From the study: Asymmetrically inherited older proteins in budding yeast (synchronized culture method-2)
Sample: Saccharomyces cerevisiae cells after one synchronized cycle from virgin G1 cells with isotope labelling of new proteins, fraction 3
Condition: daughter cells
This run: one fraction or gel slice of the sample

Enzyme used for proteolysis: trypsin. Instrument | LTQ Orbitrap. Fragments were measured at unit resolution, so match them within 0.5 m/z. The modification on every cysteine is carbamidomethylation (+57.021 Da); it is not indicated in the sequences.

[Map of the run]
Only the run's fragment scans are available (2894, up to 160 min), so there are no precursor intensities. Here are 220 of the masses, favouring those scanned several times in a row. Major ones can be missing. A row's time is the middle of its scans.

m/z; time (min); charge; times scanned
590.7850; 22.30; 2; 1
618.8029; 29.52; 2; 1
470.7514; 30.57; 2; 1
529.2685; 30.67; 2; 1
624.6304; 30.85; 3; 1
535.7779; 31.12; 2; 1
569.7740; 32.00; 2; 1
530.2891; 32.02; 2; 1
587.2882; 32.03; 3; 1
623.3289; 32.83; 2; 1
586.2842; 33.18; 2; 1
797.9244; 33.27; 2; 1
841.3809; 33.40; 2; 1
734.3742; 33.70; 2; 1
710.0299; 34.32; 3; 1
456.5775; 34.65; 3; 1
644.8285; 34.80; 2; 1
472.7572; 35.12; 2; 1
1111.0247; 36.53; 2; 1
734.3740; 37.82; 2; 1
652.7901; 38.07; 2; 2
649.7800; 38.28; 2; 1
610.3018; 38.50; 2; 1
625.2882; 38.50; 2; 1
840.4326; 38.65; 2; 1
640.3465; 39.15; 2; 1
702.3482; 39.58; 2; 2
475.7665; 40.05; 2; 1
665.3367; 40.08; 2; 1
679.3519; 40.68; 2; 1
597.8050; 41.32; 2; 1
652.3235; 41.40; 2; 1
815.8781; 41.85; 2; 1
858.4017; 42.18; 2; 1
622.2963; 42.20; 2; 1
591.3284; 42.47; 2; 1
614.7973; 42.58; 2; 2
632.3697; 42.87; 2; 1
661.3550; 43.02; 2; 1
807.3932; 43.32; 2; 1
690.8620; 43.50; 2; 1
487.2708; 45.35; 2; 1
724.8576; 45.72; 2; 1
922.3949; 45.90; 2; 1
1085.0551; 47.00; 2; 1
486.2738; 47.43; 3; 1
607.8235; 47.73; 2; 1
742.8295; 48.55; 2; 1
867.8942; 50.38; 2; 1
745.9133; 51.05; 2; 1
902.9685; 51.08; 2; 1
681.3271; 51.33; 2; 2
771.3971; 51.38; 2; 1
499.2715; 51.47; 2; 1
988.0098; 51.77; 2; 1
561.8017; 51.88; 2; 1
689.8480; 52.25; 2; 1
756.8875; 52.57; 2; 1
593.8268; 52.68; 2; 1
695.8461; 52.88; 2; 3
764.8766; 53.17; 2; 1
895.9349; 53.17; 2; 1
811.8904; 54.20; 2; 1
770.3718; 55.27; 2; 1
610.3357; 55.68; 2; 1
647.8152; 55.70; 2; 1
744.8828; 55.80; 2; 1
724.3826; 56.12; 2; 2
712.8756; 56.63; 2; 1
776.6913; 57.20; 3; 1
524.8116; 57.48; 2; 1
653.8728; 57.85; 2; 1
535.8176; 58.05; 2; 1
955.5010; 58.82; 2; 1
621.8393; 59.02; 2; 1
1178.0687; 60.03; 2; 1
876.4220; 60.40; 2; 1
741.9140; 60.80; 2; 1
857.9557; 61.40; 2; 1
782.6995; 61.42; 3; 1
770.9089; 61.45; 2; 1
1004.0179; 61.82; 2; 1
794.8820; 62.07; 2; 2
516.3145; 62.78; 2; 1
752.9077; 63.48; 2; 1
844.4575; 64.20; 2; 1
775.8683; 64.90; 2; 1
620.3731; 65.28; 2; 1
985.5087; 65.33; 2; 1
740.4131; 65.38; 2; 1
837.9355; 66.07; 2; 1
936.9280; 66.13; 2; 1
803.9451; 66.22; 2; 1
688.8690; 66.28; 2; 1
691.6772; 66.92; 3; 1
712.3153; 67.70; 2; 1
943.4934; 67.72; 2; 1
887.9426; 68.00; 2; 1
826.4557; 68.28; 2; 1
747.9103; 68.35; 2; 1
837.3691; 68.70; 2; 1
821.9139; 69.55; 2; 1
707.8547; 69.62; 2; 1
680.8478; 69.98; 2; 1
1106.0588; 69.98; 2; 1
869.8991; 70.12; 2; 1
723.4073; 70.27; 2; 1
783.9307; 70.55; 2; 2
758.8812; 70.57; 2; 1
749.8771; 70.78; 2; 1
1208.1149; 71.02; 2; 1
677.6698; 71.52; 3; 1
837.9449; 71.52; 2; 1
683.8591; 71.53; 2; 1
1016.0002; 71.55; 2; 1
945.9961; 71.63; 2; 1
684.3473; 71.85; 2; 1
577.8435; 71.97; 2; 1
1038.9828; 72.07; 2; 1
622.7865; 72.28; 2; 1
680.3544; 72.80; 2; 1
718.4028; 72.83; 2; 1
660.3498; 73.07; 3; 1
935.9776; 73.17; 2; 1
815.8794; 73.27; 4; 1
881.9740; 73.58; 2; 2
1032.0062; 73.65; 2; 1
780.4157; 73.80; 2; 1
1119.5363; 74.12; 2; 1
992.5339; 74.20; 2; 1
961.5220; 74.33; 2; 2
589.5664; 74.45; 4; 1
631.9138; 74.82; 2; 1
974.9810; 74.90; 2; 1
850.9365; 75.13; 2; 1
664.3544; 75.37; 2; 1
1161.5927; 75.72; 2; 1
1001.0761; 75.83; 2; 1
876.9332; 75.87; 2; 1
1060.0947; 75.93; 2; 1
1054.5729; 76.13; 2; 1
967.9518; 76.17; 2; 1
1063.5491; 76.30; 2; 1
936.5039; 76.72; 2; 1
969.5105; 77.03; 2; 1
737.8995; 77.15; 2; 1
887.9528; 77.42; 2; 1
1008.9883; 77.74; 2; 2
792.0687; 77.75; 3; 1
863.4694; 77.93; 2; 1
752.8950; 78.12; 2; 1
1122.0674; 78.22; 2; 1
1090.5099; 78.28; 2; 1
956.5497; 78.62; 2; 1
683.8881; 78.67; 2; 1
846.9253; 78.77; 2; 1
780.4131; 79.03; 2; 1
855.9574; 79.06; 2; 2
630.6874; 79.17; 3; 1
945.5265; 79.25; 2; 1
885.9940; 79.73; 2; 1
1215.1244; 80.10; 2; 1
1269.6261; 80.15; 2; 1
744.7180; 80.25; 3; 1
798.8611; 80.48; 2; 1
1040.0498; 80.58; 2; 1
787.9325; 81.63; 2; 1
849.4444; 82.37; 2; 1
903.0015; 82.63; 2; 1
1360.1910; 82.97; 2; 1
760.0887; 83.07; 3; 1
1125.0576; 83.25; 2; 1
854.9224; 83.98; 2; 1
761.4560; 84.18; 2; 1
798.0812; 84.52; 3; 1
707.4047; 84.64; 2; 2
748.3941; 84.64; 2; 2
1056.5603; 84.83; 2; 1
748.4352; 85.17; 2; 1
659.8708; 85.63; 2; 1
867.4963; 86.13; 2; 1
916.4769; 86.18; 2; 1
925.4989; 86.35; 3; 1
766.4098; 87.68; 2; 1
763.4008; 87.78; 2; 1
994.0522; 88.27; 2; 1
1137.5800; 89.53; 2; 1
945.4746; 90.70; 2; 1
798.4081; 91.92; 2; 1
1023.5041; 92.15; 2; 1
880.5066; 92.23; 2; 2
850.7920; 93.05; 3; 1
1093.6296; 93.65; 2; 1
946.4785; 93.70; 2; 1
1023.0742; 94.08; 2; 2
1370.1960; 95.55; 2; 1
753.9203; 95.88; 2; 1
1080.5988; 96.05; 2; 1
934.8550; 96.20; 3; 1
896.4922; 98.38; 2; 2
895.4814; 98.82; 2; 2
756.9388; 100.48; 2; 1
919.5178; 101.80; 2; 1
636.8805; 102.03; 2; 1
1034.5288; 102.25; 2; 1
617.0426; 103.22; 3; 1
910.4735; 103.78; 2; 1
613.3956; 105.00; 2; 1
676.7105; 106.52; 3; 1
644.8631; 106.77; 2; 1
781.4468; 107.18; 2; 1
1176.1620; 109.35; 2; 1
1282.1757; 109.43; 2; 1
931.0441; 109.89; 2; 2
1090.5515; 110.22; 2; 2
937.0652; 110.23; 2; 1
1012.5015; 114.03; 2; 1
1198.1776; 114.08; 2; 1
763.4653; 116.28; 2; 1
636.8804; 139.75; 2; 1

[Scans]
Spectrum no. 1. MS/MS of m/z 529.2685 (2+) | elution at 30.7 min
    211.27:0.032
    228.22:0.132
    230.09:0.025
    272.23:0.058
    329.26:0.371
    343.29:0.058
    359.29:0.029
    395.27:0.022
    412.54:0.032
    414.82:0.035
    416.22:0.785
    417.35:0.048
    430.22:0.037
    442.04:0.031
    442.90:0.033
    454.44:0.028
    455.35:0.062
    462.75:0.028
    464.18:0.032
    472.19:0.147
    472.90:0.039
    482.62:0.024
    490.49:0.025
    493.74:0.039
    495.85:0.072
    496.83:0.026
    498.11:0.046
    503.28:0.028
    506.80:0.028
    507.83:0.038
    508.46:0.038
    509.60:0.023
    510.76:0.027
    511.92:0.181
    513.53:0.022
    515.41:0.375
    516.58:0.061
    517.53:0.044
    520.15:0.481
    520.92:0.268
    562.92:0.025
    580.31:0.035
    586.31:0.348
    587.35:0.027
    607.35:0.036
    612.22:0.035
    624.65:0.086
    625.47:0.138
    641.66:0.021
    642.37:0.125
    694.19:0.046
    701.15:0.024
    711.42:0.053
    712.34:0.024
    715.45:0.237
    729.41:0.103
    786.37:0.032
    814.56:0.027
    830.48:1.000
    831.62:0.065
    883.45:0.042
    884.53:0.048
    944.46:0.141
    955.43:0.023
Peak assignments:
* 272.23 = y2 +PR
* 329.26 = y3 +G
* 416.22 = y4 +S
* 515.41 = y5 +V
* 586.31 = y6 +A
* 715.45 = y7 +E
* 830.48 = y8 +D
* 944.46 = y9 +N
* 228.22 = b2 +IN
* 343.29 = b3 +D
* 472.19 = b4 +E
* 642.37 = b6 +AV
* 729.41 = b7 +S
* 786.37 = b8 +G
* 883.45 = b9 +P
* 625.47 = b6-NH3
* 711.42 = b7-H2O
* 520.15 = prec-H2O 2+
* 417.35 = y4 isotope
* 516.58 = y5 isotope
* 587.35 = y6 isotope
* 831.62 = y8 isotope
Assignment: INDEAVSGPR [near certain, 99%]

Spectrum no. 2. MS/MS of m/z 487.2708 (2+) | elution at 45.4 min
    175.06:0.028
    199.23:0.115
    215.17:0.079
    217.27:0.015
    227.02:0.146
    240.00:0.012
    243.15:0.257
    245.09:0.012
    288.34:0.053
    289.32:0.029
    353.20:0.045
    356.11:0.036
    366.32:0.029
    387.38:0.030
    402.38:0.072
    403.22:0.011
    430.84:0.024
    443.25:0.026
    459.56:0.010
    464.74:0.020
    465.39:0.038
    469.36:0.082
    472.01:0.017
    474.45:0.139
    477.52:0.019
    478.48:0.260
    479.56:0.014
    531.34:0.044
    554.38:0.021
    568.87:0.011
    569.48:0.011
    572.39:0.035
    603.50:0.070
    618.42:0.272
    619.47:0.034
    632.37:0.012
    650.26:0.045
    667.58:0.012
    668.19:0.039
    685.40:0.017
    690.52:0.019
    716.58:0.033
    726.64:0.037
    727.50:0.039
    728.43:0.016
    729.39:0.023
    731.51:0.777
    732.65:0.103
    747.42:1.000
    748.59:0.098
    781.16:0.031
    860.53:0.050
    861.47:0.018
Peak assignments:
* 175.06 = y1 +R
* 402.38 = y3 +LN
* 531.34 = y4 +E
* 618.42 = y5 +S
* 731.51 = y6 +I
* 366.32 = y6 2+
* 860.53 = y7 +E
* 430.84 = y7 2+
* 243.15 = b2 +IE
* 443.25 = b4 +IS
* 572.39 = b5 +E
* 554.38 = b5-H2O
* 215.17 = a2
* 478.48 = prec-H2O 2+
* 403.22 = y3 isotope
* 619.47 = y5 isotope
* 732.65 = y6 isotope
* 861.47 = y7 isotope
Assignment: IEISELNR [near certain, 99%]

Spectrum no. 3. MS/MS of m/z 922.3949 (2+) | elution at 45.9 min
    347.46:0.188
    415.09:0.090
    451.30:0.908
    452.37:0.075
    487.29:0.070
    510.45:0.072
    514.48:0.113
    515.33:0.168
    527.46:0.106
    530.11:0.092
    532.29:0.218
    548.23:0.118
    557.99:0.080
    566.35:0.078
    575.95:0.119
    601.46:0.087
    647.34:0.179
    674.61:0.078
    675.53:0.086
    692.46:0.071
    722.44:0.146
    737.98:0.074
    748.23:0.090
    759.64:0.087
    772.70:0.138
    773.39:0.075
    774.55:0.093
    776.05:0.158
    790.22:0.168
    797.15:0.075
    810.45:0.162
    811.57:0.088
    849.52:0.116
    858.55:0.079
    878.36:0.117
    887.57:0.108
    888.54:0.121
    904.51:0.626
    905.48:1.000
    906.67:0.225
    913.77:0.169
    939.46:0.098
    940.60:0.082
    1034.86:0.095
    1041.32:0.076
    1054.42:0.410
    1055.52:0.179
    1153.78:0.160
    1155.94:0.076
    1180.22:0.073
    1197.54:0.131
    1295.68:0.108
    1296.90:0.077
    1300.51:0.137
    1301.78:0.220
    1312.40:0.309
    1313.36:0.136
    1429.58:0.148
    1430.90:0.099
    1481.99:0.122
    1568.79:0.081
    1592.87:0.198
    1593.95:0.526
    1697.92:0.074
Peak assignments:
* 532.29 = y4
* 647.34 = y5 +D
* 810.45 = y6 +Y
* 939.46 = y7 +E
* 1054.42 = y8 +D
* 1153.78 = y9 +V
* 1300.51 = y10 +F
* 1429.58 = y11 +E
* 1592.87 = y12 +Y
* 797.15 = y12 2+
* 415.09 = b3 +HNY
* 790.22 = b6 +EFV
* 905.48 = b7 +D
* 1197.54 = b9 +EY
* 1312.40 = b10 +D
* 1568.79 = b12 +QQ
* 1697.92 = b13 +E
* 849.52 = b13 2+
* 515.33 = y4-NH3
* 773.39 = b6-NH3
* 811.57 = y6 isotope
* 906.67 = b7 isotope
* 1055.52 = y8 isotope
* 1313.36 = b10 isotope
Assignment: HNYEFVDEYDQQEK [near certain, 99%]

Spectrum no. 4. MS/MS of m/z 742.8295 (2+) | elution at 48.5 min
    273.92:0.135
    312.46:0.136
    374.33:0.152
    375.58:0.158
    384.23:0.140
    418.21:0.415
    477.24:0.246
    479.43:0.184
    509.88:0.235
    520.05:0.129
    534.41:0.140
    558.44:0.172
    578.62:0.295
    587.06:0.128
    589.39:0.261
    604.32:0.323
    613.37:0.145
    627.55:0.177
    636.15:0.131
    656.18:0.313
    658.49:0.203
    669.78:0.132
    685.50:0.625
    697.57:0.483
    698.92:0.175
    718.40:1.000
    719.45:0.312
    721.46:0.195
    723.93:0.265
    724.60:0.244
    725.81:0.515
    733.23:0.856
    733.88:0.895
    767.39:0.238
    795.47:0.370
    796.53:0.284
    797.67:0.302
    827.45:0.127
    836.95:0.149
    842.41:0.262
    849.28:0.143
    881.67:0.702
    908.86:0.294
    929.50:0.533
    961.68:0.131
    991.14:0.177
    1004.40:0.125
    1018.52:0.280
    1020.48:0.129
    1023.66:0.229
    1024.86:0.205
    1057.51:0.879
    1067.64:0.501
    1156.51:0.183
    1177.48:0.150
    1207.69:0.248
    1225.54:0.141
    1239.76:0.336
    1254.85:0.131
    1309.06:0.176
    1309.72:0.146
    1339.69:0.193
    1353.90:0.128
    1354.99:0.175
Peak assignments:
* 374.33 = y3 +LNK
* 718.40 = y6 +SEQ
* 881.67 = y7 +Y
* 1067.64 = y8 +W
* 534.41 = y8 2+
* 418.21 = b3 +CEQ
* 604.32 = b4 +W
* 767.39 = b5 +Y
* 613.37 = y5-H2O
* 733.88 = prec-H2O 2+
* 719.45 = y6 isotope
Assignment: CEQWYSEQLNK [very likely, 90%]

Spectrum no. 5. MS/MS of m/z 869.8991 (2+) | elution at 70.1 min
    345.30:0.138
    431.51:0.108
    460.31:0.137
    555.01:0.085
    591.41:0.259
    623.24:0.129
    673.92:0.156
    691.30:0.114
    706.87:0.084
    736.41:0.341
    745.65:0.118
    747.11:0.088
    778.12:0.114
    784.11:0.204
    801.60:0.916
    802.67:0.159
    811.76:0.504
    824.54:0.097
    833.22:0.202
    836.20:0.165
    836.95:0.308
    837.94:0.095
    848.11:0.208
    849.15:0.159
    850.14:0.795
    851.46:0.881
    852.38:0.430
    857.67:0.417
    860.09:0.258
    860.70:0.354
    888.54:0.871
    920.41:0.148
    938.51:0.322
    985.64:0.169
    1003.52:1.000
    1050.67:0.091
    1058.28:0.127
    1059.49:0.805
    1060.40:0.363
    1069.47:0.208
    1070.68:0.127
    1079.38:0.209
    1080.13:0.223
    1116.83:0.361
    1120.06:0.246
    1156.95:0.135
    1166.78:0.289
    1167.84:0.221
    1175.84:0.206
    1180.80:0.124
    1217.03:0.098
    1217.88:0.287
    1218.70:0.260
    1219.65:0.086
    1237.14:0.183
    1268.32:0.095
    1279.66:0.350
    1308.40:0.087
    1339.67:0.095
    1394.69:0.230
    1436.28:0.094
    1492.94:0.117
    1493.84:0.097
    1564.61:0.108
Peak assignments:
* 591.41 = y4
* 801.60 = y6 +PL
* 888.54 = y7 +S
* 1003.52 = y8 +D
* 1116.83 = y9 +L
* 1279.66 = y10 +Y
* 1394.69 = y11 +D
* 345.30 = b3 +CAL
* 460.31 = b4 +D
* 623.24 = b5 +Y
* 736.41 = b6 +L
* 851.46 = b7 +D
* 938.51 = b8 +S
* 920.41 = b8-H2O
* 860.70 = prec-H2O 2+
* 802.67 = y6 isotope
* 852.38 = b7 isotope
Assignment: CALDYLDSPLCQQR [near certain, 99%]

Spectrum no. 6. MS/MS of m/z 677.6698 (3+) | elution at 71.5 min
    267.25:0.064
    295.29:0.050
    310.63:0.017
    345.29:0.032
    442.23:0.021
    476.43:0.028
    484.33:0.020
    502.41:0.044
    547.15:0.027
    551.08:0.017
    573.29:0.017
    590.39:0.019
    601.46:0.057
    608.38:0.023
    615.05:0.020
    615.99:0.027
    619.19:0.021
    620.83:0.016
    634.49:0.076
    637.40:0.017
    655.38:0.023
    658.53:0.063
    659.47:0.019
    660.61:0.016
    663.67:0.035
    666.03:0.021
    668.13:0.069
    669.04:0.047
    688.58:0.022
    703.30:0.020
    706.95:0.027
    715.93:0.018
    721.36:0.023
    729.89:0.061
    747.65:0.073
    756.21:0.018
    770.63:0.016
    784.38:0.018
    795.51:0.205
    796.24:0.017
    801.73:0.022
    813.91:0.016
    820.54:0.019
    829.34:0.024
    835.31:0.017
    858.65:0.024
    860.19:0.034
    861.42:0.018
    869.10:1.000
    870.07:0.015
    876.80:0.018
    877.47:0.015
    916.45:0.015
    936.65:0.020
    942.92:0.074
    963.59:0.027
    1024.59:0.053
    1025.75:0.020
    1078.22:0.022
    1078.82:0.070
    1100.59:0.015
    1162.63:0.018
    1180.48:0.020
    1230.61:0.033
Peak assignments:
* 601.46 = y5
* 688.58 = y6 +S
* 801.73 = y7 +I
* 615.05 = y11 2+
* 729.89 = y13 2+ +DD
* 795.51 = y14 2+ +M
* 869.10 = y15 2+ +F
* 295.29 = b2 +FF
* 442.23 = b3 +F
* 1230.61 = b10
* 615.99 = b10 2+
* 484.33 = y4-H2O
* 267.25 = a2
Assignment: FFFMDDKPSDISVQQVK [near certain, 99%]

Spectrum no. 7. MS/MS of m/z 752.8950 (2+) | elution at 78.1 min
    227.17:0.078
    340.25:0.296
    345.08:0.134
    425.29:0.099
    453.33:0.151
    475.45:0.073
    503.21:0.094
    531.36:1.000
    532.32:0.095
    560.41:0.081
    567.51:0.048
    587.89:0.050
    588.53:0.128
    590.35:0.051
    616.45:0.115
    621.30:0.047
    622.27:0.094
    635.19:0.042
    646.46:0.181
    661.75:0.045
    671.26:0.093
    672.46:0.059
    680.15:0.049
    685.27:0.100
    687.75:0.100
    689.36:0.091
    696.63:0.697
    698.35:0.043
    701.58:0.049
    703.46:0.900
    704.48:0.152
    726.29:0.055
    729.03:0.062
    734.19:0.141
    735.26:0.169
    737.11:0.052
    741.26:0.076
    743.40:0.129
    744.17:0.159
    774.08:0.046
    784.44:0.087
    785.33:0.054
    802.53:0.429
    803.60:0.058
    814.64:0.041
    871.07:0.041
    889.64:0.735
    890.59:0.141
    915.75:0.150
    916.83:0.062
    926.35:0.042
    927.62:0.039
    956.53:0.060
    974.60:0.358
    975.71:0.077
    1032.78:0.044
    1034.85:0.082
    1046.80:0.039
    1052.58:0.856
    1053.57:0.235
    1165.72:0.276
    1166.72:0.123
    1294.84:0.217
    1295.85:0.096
Peak assignments:
* 531.36 = y4
* 646.46 = y5 +D
* 703.46 = y6 +G
* 802.53 = y7 +V
* 889.64 = y8 +S
* 1052.58 = y9 +Y
* 1165.72 = y10 +I
* 1294.84 = y11 +E
* 696.63 = y12 2+ +P
* 340.25 = b3 +IPE
* 453.33 = b4 +I
* 616.45 = b5 +Y
* 974.60 = b9
* 956.53 = b9-H2O
* 425.29 = a4
* 588.53 = a5
* 784.44 = b7-H2O or y7-H2O
* 744.17 = prec-H2O 2+
* 532.32 = y4 isotope
* 704.48 = y6 isotope
* 803.60 = y7 isotope
* 890.59 = y8 isotope
* 975.71 = b9 isotope
* 1053.57 = y9 isotope
* 1166.72 = y10 isotope
* 1295.85 = y11 isotope
Assignment: IPEIYSVGDWGIR [near certain, 99%]

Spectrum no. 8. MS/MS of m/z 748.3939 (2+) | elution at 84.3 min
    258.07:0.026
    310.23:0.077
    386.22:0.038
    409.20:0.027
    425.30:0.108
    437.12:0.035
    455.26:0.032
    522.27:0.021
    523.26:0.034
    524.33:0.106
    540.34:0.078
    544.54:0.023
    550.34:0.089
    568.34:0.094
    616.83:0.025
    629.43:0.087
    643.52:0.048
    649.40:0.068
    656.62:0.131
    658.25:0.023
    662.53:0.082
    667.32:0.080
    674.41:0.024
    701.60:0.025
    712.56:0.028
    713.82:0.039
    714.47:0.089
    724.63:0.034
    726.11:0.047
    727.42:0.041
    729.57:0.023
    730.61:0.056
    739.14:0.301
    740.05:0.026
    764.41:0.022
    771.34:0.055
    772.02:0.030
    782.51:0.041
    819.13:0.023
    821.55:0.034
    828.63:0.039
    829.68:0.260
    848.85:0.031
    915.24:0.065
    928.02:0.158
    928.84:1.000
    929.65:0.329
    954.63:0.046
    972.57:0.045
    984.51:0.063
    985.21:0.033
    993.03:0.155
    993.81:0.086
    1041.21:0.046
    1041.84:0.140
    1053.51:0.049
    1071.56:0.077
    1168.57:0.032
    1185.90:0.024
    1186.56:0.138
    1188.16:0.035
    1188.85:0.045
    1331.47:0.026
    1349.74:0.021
Peak assignments:
* 643.52 = y5
* 714.47 = y6 +A
* 829.68 = y7 +D
* 928.84 = y8 +V
* 1041.84 = y9 +I
* 1188.85 = y10 +F
* 455.26 = b4
* 568.34 = b5 +I
* 667.32 = b6 +V
* 782.51 = b7 +D
* 629.43 = y11-H2O 2+
* 437.12 = b4-H2O
* 550.34 = b5-H2O
* 649.40 = b6-H2O
* 764.41 = b7-H2O
* 540.34 = a5
* 739.14 = prec-H2O 2+
* 929.65 = y8 isotope
Assignment: YGSFIVDALVDYK[Label:13C(6)] [near certain, 99%]

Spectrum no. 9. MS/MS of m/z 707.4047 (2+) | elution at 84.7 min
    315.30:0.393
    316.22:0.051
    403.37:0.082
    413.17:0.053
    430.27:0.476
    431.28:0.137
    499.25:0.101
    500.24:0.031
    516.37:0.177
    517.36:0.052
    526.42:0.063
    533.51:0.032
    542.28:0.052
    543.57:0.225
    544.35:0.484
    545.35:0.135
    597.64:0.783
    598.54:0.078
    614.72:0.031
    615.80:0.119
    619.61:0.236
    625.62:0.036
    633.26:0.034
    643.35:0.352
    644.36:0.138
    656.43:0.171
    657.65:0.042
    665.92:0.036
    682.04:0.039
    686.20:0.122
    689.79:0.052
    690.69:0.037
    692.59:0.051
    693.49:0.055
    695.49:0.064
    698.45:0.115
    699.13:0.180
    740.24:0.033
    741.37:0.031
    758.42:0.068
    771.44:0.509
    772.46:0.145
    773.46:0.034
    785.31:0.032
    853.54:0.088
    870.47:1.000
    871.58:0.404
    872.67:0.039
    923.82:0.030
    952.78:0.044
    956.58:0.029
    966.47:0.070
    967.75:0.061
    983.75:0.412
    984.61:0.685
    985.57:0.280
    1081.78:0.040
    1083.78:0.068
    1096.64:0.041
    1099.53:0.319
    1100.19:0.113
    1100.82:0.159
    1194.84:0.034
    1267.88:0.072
Peak assignments:
* 315.30 = y3 +PAK
* 430.27 = y4 +D
* 656.43 = y6 +II
* 771.44 = y7 +D
* 870.47 = y8 +V
* 983.75 = y9 +L
* 1096.64 = y10 +L
* 597.64 = y11 2+ +P
* 431.28 = b4
* 544.35 = b5 +L
* 643.35 = b6 +V
* 758.42 = b7 +D
* 984.61 = b9 +II
* 1099.53 = b10 +D
* 403.37 = a4
* 516.37 = a5
* 956.58 = a9
* 853.54 = b8-H2O or y8-NH3
* 698.45 = prec-H2O 2+
* 545.35 = b5 isotope
* 644.36 = b6 isotope
* 772.46 = y7 isotope
* 985.57 = b9 isotope
Assignment: YGPLLVDIIDPAK [near certain, 99%]

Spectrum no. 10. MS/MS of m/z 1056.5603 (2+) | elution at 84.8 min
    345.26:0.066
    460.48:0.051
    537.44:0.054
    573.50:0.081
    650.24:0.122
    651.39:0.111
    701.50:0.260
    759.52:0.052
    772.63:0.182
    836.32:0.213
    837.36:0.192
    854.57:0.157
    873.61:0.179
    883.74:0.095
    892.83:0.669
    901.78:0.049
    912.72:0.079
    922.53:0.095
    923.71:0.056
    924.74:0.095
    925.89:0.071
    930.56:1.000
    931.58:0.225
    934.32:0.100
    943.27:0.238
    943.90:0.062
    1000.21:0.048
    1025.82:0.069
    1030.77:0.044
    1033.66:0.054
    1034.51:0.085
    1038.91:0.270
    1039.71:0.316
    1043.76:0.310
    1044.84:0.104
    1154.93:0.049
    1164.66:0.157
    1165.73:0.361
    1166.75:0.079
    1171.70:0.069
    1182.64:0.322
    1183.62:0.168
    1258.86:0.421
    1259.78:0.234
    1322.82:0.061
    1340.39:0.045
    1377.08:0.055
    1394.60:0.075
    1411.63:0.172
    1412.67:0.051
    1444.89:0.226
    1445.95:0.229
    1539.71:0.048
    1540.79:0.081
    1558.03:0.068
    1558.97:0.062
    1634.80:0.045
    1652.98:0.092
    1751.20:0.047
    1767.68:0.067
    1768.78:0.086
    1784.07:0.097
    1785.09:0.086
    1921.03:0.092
Peak assignments:
* 345.26 = y3 +GLR
* 460.48 = y4 +D
* 573.50 = y5 +L
* 701.50 = y6 +Q
* 772.63 = y7 +A
* 873.61 = y8 +T
* 930.56 = y9 +G
* 1043.76 = y10 +I
* 1171.70 = y11 +Q
* 1258.86 = y12 +S
* 1444.89 = y13 +W
* 1558.03 = y14 +L
* 1784.07 = y16 +PE
* 892.83 = y16 2+
* 943.27 = y17 2+ +T
* 1000.21 = y18 2+ +N
* 854.57 = b7
* 1182.64 = b10 +SQI
* 1411.63 = b13 +GTA
* 1652.98 = b15 +QL
* 912.72 = y9-H2O
* 1025.82 = y10-H2O
* 1540.79 = y14-NH3
* 883.74 = y16-H2O 2+
* 934.32 = y17-H2O 2+
* 537.44 = b5-H2O
* 924.74 = b8-NH3
* 1164.66 = b10-H2O
* 1165.73 = b10-NH3
* 1322.82 = b12-H2O
* 1634.80 = b15-H2O
* 1921.03 = b18-NH3
* 925.89 = b8-NH3 isotope
* 931.58 = y9 isotope
* 1044.84 = y10 isotope
* 1166.75 = b10-NH3 isotope
* 1183.62 = b10 isotope
* 1259.78 = y12 isotope
* 1412.67 = b13 isotope
* 1445.95 = y13 isotope
* 1558.97 = y14 isotope
* 1785.09 = y16 isotope
Assignment: INTPELWSQIGTAQLDGLR [near certain, 99%]

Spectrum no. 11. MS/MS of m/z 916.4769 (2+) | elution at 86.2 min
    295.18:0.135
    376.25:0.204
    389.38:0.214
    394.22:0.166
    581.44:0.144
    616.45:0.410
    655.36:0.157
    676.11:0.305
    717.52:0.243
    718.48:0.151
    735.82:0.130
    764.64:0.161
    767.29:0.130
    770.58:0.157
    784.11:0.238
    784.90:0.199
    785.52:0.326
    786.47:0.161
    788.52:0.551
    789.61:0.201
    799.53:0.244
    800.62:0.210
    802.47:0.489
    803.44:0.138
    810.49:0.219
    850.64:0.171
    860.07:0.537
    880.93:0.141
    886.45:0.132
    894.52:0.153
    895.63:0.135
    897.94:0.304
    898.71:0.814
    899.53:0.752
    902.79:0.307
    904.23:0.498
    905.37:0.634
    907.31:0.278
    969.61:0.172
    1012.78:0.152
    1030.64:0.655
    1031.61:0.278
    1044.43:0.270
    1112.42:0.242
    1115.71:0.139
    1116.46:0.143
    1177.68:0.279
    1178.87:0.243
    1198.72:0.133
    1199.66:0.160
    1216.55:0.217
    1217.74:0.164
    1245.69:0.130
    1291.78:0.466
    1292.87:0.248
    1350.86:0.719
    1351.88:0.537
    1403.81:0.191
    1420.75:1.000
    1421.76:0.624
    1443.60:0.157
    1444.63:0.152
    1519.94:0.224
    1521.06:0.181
Peak assignments:
* 389.38 = y3 +LEK
* 616.45 = y5 +NL
* 717.52 = y6 +T
* 788.52 = y7 +A
* 1030.64 = y9 +IE
* 1177.68 = y10 +F
* 1291.78 = y11 +N
* 1420.75 = y12 +E
* 1519.94 = y13 +V
* 655.36 = b6
* 802.47 = b7 +F
* 1044.43 = b9 +IE
* 1115.71 = b10 +A
* 1216.55 = b11 +T
* 770.58 = y7-H2O
* 1403.81 = y12-NH3
* 850.64 = y15-H2O 2+
* 295.18 = b3-H2O
* 394.22 = b4-H2O
* 1198.72 = b11-H2O
* 1199.66 = b11-NH3
* 789.61 = y7 isotope
* 803.44 = b7 isotope
* 1031.61 = y9 isotope
* 1178.87 = y10 isotope
* 1217.74 = b11 isotope
* 1292.87 = y11 isotope
* 1421.76 = y12 isotope
* 1521.06 = y13 isotope
Assignment: NPTVENFIEATNLLEK [near certain, 99%]

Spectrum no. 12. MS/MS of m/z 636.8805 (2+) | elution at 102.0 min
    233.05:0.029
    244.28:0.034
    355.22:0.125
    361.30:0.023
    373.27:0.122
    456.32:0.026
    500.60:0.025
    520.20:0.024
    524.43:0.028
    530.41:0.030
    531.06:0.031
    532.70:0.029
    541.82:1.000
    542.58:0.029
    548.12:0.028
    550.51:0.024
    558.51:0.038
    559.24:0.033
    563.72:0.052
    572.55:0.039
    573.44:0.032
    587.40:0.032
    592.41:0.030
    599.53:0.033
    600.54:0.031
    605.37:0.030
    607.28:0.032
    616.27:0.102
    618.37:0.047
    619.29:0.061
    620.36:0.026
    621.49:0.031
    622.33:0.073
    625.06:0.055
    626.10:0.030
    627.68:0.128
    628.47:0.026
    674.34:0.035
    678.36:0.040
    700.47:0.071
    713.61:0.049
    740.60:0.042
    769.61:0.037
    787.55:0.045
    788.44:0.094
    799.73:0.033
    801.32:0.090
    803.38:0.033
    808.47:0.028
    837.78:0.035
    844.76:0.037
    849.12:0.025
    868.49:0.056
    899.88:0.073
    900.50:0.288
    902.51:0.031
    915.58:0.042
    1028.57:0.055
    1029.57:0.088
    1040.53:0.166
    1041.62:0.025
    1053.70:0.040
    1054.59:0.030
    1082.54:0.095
Peak assignments:
* 700.47 = y6
* 900.50 = y8 +TV
* 1029.57 = y9 +E
* 244.28 = b2 +DK
* 373.27 = b3 +E
* 355.22 = b3-H2O
* 456.32 = b4-H2O
* 868.49 = b8-NH3
* 627.68 = prec-H2O 2+
Assignment: DKETVNVVLKK [very likely, 95%]

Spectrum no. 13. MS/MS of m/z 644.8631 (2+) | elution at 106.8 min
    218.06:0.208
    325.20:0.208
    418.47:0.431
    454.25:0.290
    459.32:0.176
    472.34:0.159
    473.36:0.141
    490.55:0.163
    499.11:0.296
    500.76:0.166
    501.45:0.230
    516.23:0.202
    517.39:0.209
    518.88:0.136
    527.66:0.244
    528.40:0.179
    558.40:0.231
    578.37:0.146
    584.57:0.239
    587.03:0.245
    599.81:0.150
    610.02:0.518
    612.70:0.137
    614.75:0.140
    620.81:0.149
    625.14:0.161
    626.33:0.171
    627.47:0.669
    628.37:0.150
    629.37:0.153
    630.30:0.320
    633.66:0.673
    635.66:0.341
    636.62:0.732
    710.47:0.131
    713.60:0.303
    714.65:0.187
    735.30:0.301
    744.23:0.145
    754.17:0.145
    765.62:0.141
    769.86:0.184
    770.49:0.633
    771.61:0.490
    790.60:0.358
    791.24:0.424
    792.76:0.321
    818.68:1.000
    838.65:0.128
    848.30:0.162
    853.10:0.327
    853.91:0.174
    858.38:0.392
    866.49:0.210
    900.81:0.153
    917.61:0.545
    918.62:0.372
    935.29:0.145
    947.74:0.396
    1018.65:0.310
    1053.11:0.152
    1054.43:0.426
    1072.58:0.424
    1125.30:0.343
Peak assignments:
* 218.06 = y2 +AK
* 418.47 = y4 +TV
* 517.39 = y5 +V
* 713.60 = y7 +PV
* 770.49 = y8 +G
* 917.61 = y9 +F
* 459.32 = y9 2+
* 516.23 = y10 2+ +I
* 501.45 = b4-H2O
* 558.40 = b5-H2O
* 635.66 = prec-H2O 2+
* 918.62 = y9 isotope
Assignment: EEIFGPVVTVAK [near certain, 99%]

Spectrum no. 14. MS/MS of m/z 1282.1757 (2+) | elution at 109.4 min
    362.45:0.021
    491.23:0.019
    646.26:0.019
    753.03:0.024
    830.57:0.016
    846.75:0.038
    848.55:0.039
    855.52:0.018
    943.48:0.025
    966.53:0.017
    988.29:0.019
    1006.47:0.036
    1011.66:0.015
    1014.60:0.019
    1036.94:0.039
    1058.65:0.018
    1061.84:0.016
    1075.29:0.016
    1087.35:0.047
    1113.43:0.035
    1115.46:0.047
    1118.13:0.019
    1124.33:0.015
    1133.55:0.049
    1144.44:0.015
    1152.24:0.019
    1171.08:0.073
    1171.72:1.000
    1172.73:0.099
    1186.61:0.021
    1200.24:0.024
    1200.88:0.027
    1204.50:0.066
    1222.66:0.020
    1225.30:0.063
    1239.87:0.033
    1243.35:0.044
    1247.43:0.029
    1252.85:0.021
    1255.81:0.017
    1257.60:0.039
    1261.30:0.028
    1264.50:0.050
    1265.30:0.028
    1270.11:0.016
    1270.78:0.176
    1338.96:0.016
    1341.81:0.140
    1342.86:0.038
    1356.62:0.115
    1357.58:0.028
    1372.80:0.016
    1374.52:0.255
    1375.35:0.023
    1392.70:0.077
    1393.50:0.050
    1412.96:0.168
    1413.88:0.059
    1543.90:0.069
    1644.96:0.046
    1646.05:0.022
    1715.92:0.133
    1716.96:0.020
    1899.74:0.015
Peak assignments:
* 1171.72 = y11
* 1270.78 = y12 +V
* 1341.81 = y13 +A
* 1412.96 = y14 +A
* 1543.90 = y15 +M
* 1644.96 = y16 +T
* 1715.92 = y17 +A
* 848.55 = b8
* 1222.66 = b12
* 1392.70 = b14 +AV
* 943.48 = y9-H2O
* 1252.85 = y12-H2O
* 1133.55 = b11-H2O
* 1204.50 = b12-H2O
* 1172.73 = y11 isotope
* 1342.86 = y13 isotope
* 1413.88 = y14 isotope
* 1646.05 = y16 isotope
* 1716.96 = y17 isotope
Assignment: LSSSLCTVATMAAVPLDSLSADILK [very likely, 90%]

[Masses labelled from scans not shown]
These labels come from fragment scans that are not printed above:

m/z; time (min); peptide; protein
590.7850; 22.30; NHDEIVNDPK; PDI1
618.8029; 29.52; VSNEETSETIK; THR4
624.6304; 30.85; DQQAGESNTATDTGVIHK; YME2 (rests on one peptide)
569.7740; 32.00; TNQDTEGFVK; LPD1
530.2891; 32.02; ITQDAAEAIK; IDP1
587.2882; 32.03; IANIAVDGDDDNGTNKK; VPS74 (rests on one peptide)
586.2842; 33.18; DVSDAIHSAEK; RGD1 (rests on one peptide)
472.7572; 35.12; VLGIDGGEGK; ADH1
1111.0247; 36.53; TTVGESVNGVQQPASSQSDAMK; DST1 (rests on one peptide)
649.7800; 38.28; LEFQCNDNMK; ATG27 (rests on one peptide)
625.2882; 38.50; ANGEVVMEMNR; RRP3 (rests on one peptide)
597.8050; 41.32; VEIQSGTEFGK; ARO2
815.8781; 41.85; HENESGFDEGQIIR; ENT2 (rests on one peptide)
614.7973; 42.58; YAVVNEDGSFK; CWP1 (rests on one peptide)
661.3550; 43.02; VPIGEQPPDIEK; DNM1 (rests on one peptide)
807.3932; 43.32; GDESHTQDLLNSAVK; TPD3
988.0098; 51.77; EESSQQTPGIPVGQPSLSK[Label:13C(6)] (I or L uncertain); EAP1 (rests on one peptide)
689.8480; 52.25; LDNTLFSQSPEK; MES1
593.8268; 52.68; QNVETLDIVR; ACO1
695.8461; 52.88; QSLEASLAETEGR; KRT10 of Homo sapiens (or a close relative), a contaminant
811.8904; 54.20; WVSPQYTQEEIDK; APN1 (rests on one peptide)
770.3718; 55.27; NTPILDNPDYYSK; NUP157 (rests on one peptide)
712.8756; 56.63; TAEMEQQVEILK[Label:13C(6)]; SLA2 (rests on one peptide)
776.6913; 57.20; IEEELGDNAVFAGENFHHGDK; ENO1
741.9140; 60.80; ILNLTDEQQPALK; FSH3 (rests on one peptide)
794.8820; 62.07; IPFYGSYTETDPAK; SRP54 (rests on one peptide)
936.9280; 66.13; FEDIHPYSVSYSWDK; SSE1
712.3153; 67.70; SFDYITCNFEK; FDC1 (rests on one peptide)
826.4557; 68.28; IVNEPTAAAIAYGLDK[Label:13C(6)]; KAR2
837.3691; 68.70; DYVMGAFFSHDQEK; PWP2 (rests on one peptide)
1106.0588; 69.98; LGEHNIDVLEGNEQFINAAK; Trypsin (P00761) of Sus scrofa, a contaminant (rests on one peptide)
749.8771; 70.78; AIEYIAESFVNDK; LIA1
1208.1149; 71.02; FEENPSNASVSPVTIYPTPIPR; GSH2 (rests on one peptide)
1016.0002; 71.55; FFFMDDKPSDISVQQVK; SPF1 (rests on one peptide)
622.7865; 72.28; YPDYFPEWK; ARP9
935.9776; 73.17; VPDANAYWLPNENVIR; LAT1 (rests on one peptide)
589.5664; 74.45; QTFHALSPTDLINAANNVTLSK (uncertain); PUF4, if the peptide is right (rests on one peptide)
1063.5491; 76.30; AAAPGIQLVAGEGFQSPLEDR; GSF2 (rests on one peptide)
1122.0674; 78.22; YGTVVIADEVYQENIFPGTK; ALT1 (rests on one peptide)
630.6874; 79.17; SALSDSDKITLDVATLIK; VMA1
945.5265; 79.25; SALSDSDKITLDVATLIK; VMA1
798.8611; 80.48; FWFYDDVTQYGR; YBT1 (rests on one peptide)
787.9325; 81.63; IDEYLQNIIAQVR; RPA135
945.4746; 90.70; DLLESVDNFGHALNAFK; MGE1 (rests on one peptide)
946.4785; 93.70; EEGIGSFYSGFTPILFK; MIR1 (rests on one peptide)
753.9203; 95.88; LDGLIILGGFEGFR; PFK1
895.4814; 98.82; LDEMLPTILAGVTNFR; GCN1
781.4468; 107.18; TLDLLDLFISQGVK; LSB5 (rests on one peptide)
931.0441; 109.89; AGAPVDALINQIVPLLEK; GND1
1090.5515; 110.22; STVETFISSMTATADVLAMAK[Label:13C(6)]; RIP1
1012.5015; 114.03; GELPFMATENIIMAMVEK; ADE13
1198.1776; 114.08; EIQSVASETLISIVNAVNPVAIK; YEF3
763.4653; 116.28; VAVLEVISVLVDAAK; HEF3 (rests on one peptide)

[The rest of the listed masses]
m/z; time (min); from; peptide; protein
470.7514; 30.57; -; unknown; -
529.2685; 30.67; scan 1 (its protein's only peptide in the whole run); INDEAVSGPR; CKB1 (rests on one peptide)
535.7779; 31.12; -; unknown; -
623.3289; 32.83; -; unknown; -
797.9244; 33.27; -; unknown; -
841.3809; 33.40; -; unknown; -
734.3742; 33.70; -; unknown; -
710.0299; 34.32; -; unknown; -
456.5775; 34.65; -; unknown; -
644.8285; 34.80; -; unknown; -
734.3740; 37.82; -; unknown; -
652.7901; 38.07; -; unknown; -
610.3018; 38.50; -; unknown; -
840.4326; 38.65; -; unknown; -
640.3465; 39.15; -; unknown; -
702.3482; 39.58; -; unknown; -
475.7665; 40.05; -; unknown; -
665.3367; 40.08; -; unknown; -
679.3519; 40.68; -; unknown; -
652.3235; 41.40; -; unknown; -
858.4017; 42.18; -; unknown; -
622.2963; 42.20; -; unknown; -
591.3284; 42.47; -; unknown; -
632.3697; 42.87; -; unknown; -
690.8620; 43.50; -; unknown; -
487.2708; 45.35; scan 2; IEISELNR; KRT1 of Homo sapiens (or a close relative), a contaminant
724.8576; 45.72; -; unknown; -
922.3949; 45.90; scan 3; HNYEFVDEYDQQEK; DIP2
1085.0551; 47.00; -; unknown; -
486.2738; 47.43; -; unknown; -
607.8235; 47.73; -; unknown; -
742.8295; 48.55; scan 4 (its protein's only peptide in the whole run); CEQWYSEQLNK; GIR2 (rests on one peptide)
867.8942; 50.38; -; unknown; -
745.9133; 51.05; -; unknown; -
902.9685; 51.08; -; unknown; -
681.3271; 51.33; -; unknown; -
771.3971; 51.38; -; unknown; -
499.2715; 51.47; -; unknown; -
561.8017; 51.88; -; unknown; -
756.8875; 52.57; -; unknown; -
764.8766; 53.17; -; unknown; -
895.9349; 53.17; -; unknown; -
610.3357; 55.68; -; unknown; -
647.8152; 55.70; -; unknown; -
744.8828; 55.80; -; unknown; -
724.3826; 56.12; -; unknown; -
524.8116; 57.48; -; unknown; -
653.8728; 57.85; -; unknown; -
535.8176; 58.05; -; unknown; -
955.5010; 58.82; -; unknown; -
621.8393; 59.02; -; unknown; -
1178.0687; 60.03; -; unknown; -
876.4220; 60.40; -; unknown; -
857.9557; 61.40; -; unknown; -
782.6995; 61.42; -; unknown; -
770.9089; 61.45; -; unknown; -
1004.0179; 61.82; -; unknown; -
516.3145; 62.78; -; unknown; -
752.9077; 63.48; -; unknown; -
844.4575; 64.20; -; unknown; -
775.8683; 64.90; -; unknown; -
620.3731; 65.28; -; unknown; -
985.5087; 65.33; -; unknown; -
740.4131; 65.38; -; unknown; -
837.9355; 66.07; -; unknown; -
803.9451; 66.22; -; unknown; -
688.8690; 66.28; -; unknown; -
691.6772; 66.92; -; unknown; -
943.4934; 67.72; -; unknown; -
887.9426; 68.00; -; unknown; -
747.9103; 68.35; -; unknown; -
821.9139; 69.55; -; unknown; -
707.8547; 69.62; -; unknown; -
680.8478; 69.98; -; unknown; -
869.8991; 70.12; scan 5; CALDYLDSPLCQQR; FKS1
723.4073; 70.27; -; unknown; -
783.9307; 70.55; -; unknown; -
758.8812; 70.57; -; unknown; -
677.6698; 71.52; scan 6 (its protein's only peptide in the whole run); FFFMDDKPSDISVQQVK; SPF1 (rests on one peptide)
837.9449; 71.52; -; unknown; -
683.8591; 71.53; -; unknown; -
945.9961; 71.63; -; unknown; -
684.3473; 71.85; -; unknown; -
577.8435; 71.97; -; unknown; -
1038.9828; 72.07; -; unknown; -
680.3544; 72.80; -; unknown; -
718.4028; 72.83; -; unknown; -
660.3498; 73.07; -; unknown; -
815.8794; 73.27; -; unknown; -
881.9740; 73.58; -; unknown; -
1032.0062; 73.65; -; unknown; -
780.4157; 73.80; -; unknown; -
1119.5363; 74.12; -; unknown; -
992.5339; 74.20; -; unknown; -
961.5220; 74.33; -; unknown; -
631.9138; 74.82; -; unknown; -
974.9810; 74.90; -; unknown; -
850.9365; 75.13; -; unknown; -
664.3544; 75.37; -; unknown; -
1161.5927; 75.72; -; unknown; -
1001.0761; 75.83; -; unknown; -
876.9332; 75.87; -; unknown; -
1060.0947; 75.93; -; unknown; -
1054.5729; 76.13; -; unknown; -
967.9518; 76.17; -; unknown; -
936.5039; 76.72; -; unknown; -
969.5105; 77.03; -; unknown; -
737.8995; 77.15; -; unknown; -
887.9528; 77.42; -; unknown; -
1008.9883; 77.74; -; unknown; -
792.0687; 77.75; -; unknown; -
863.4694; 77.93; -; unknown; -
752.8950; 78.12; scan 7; IPEIYSVGDWGIR; EFM1
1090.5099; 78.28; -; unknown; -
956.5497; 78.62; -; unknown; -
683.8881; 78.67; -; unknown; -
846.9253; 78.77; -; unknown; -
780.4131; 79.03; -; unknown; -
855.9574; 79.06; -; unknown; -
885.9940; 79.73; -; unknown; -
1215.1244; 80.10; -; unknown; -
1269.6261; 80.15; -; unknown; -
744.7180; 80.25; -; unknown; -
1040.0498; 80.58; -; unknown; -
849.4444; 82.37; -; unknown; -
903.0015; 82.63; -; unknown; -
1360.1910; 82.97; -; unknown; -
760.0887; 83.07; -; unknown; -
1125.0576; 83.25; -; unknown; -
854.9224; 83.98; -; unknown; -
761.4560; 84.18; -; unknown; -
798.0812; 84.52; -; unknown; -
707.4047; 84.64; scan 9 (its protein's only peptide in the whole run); YGPLLVDIIDPAK; PGM1 (rests on one peptide)
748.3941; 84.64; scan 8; YGSFIVDALVDYK[Label:13C(6)]; ACC1 (or a close relative)
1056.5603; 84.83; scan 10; INTPELWSQIGTAQLDGLR; CHC1
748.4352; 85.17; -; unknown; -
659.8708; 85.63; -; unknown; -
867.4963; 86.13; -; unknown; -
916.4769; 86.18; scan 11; NPTVENFIEATNLLEK; TOM70
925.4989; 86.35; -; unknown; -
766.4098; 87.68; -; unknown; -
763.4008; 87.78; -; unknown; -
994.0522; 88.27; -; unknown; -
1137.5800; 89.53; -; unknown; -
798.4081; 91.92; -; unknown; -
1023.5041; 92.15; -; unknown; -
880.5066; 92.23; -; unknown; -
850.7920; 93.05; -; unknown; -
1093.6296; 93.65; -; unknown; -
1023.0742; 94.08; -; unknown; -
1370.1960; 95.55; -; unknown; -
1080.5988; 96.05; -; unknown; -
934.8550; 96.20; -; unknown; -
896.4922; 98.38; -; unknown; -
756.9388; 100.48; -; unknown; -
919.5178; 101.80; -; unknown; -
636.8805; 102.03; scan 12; DKETVNVVLKK; HSP104
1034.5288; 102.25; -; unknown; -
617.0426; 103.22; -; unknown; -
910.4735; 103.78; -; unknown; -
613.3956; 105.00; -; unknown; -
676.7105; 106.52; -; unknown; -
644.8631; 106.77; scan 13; EEIFGPVVTVAK; ALD6
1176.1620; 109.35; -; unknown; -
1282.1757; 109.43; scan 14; LSSSLCTVATMAAVPLDSLSADILK; NMA111
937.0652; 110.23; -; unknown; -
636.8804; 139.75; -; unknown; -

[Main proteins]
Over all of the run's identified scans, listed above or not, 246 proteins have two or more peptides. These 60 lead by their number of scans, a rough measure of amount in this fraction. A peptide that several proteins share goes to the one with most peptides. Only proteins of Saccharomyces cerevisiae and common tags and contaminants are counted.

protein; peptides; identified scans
Enolase 2 (ENO2, P00925); 6; 59
Small ribosomal subunit protein uS7 (RPS5, P26783); 3; 26
Alcohol dehydrogenase 1 (ADH1, P00330); 3; 20
Small ribosomal subunit protein eS8A (RPS8A, P0CX39); 2; 19
Elongation factor 3A (YEF3, P16521); 10; 17
Pyruvate decarboxylase isozyme 1 (PDC1, P06169); 5; 16
Magnesium-activated aldehyde dehydrogenase, cytosolic (ALD6, P54115); 5; 15
Triosephosphate isomerase (TPI1, P00942); 3; 15
Small ribosomal subunit protein RACK1 (ASC1, P38011); 3; 12
Acetyl-CoA carboxylase (ACC1, Q00955); 6; 10
Large ribosomal subunit protein eL18B (RPL18B, P0CX50); 2; 10
Fatty acid synthase subunit beta (FAS1, P07149); 8; 9
Heat shock protein 60, mitochondrial (HSP60, P19882); 6; 9
Phosphoglycerate kinase (PGK1, P00560); 4; 9
Valine--tRNA ligase, mitochondrial (VAS1, P07806); 6; 8
Keratin, type II cytoskeletal 1 (KRT1, P04264, Homo sapiens), a common contaminant; 6; 8
NADP-specific glutamate dehydrogenase 1 (GDH1, P07262); 5; 8
Enolase 1 (ENO1, P00924); 4; 8
Clathrin heavy chain (CHC1, P22137); 7; 7
ATP-dependent 6-phosphofructokinase subunit alpha (PFK1, P16861); 7; 7
ATP-dependent molecular chaperone HSC82 (HSC82, P15108); 5; 7
Heat shock protein 26 (HSP26, P15992); 5; 7
Transaldolase (TAL1, P15019); 5; 7
Ribosome-associated molecular chaperone SSB2 (SSB2, P40150); 4; 7
Fatty acid synthase subunit alpha (FAS2, P19097); 6; 6
Heat shock protein SSA2 (SSA2, P10592); 6; 6
Phosphoribosylformylglycinamidine synthase (ADE6, P38972); 6; 6
Endoplasmic reticulum chaperone BiP (KAR2, P16474); 5; 6
eIF-2-alpha kinase activator GCN1 (GCN1, P33892); 5; 6
Glycine--tRNA ligase 1, mitochondrial (GRS1, P38088); 5; 6
Heat shock protein homolog SSE1 (SSE1, P32589); 5; 6
Alanine--tRNA ligase, mitochondrial (ALA1, P40825); 5; 6
Keratin, type I cytoskeletal 9 (KRT9, P35527, Homo sapiens), a common contaminant; 5; 6
Protein disulfide-isomerase (PDI1, P17967); 4; 6
Ribonucleoside-diphosphate reductase small chain 2 (RNR4, P49723); 4; 6
Small ribosomal subunit protein uS10 (RPS20, P38701); 3; 6
Protein BMH1 (BMH1, P29311); 3; 6
Small ribosomal subunit protein eS1B (RPS1B, P23248) (or a close relative); 2; 6
GMP synthase [glutamine-hydrolyzing] (GUA1, P38625); 5; 5
Leucine--tRNA ligase, cytoplasmic (CDC60, P26637); 5; 5
Keratin, type I cytoskeletal 14 (KRT14, P02533, Homo sapiens), a common contaminant; 5; 5
6-phosphogluconate dehydrogenase, decarboxylating 1 (GND1, P38720); 4; 5
Elongation factor 2 (EFT1, P32324); 4; 5
Hexokinase-2 (HXK2, P04807); 4; 5
5-methyltetrahydropteroyltriglutamate--homocysteine methyltransferase (MET6, P05694); 4; 5
Lysine--tRNA ligase, cytoplasmic (KRS1, P15180); 3; 5
Tricalbin-3 (TCB3, Q03640); 3; 5
Small ribosomal subunit protein eS17B (RPS17B, P14127) (or a close relative); 3; 5
Rab GDP-dissociation inhibitor (GDI1, P39958); 3; 5
Actin (ACT1, P60010); 3; 5
Keratin, type I cytoskeletal 10 (KRT10, P13645, Homo sapiens), a common contaminant; 3; 5
Large ribosomal subunit protein eL13A (RPL13A, Q12690) (or a close relative); 2; 5
Large ribosomal subunit protein uL10 (RPP0, P05317); 2; 5
Acetolactate synthase catalytic subunit, mitochondrial (ILV2, P07342); 4; 4
Malate synthase 1 (MLS1, P30952); 4; 4
Plasma membrane ATPase 1 (PMA1, P05030); 4; 4
ATP synthase subunit alpha, mitochondrial (ATP1, P07251); 4; 4
rRNA biogenesis protein RRP5 (RRP5, Q05022); 4; 4
Threonine--tRNA ligase, cytoplasmic (THS1, P04801); 4; 4
Potassium-activated aldehyde dehydrogenase, mitochondrial (ALD4, P46367); 4; 4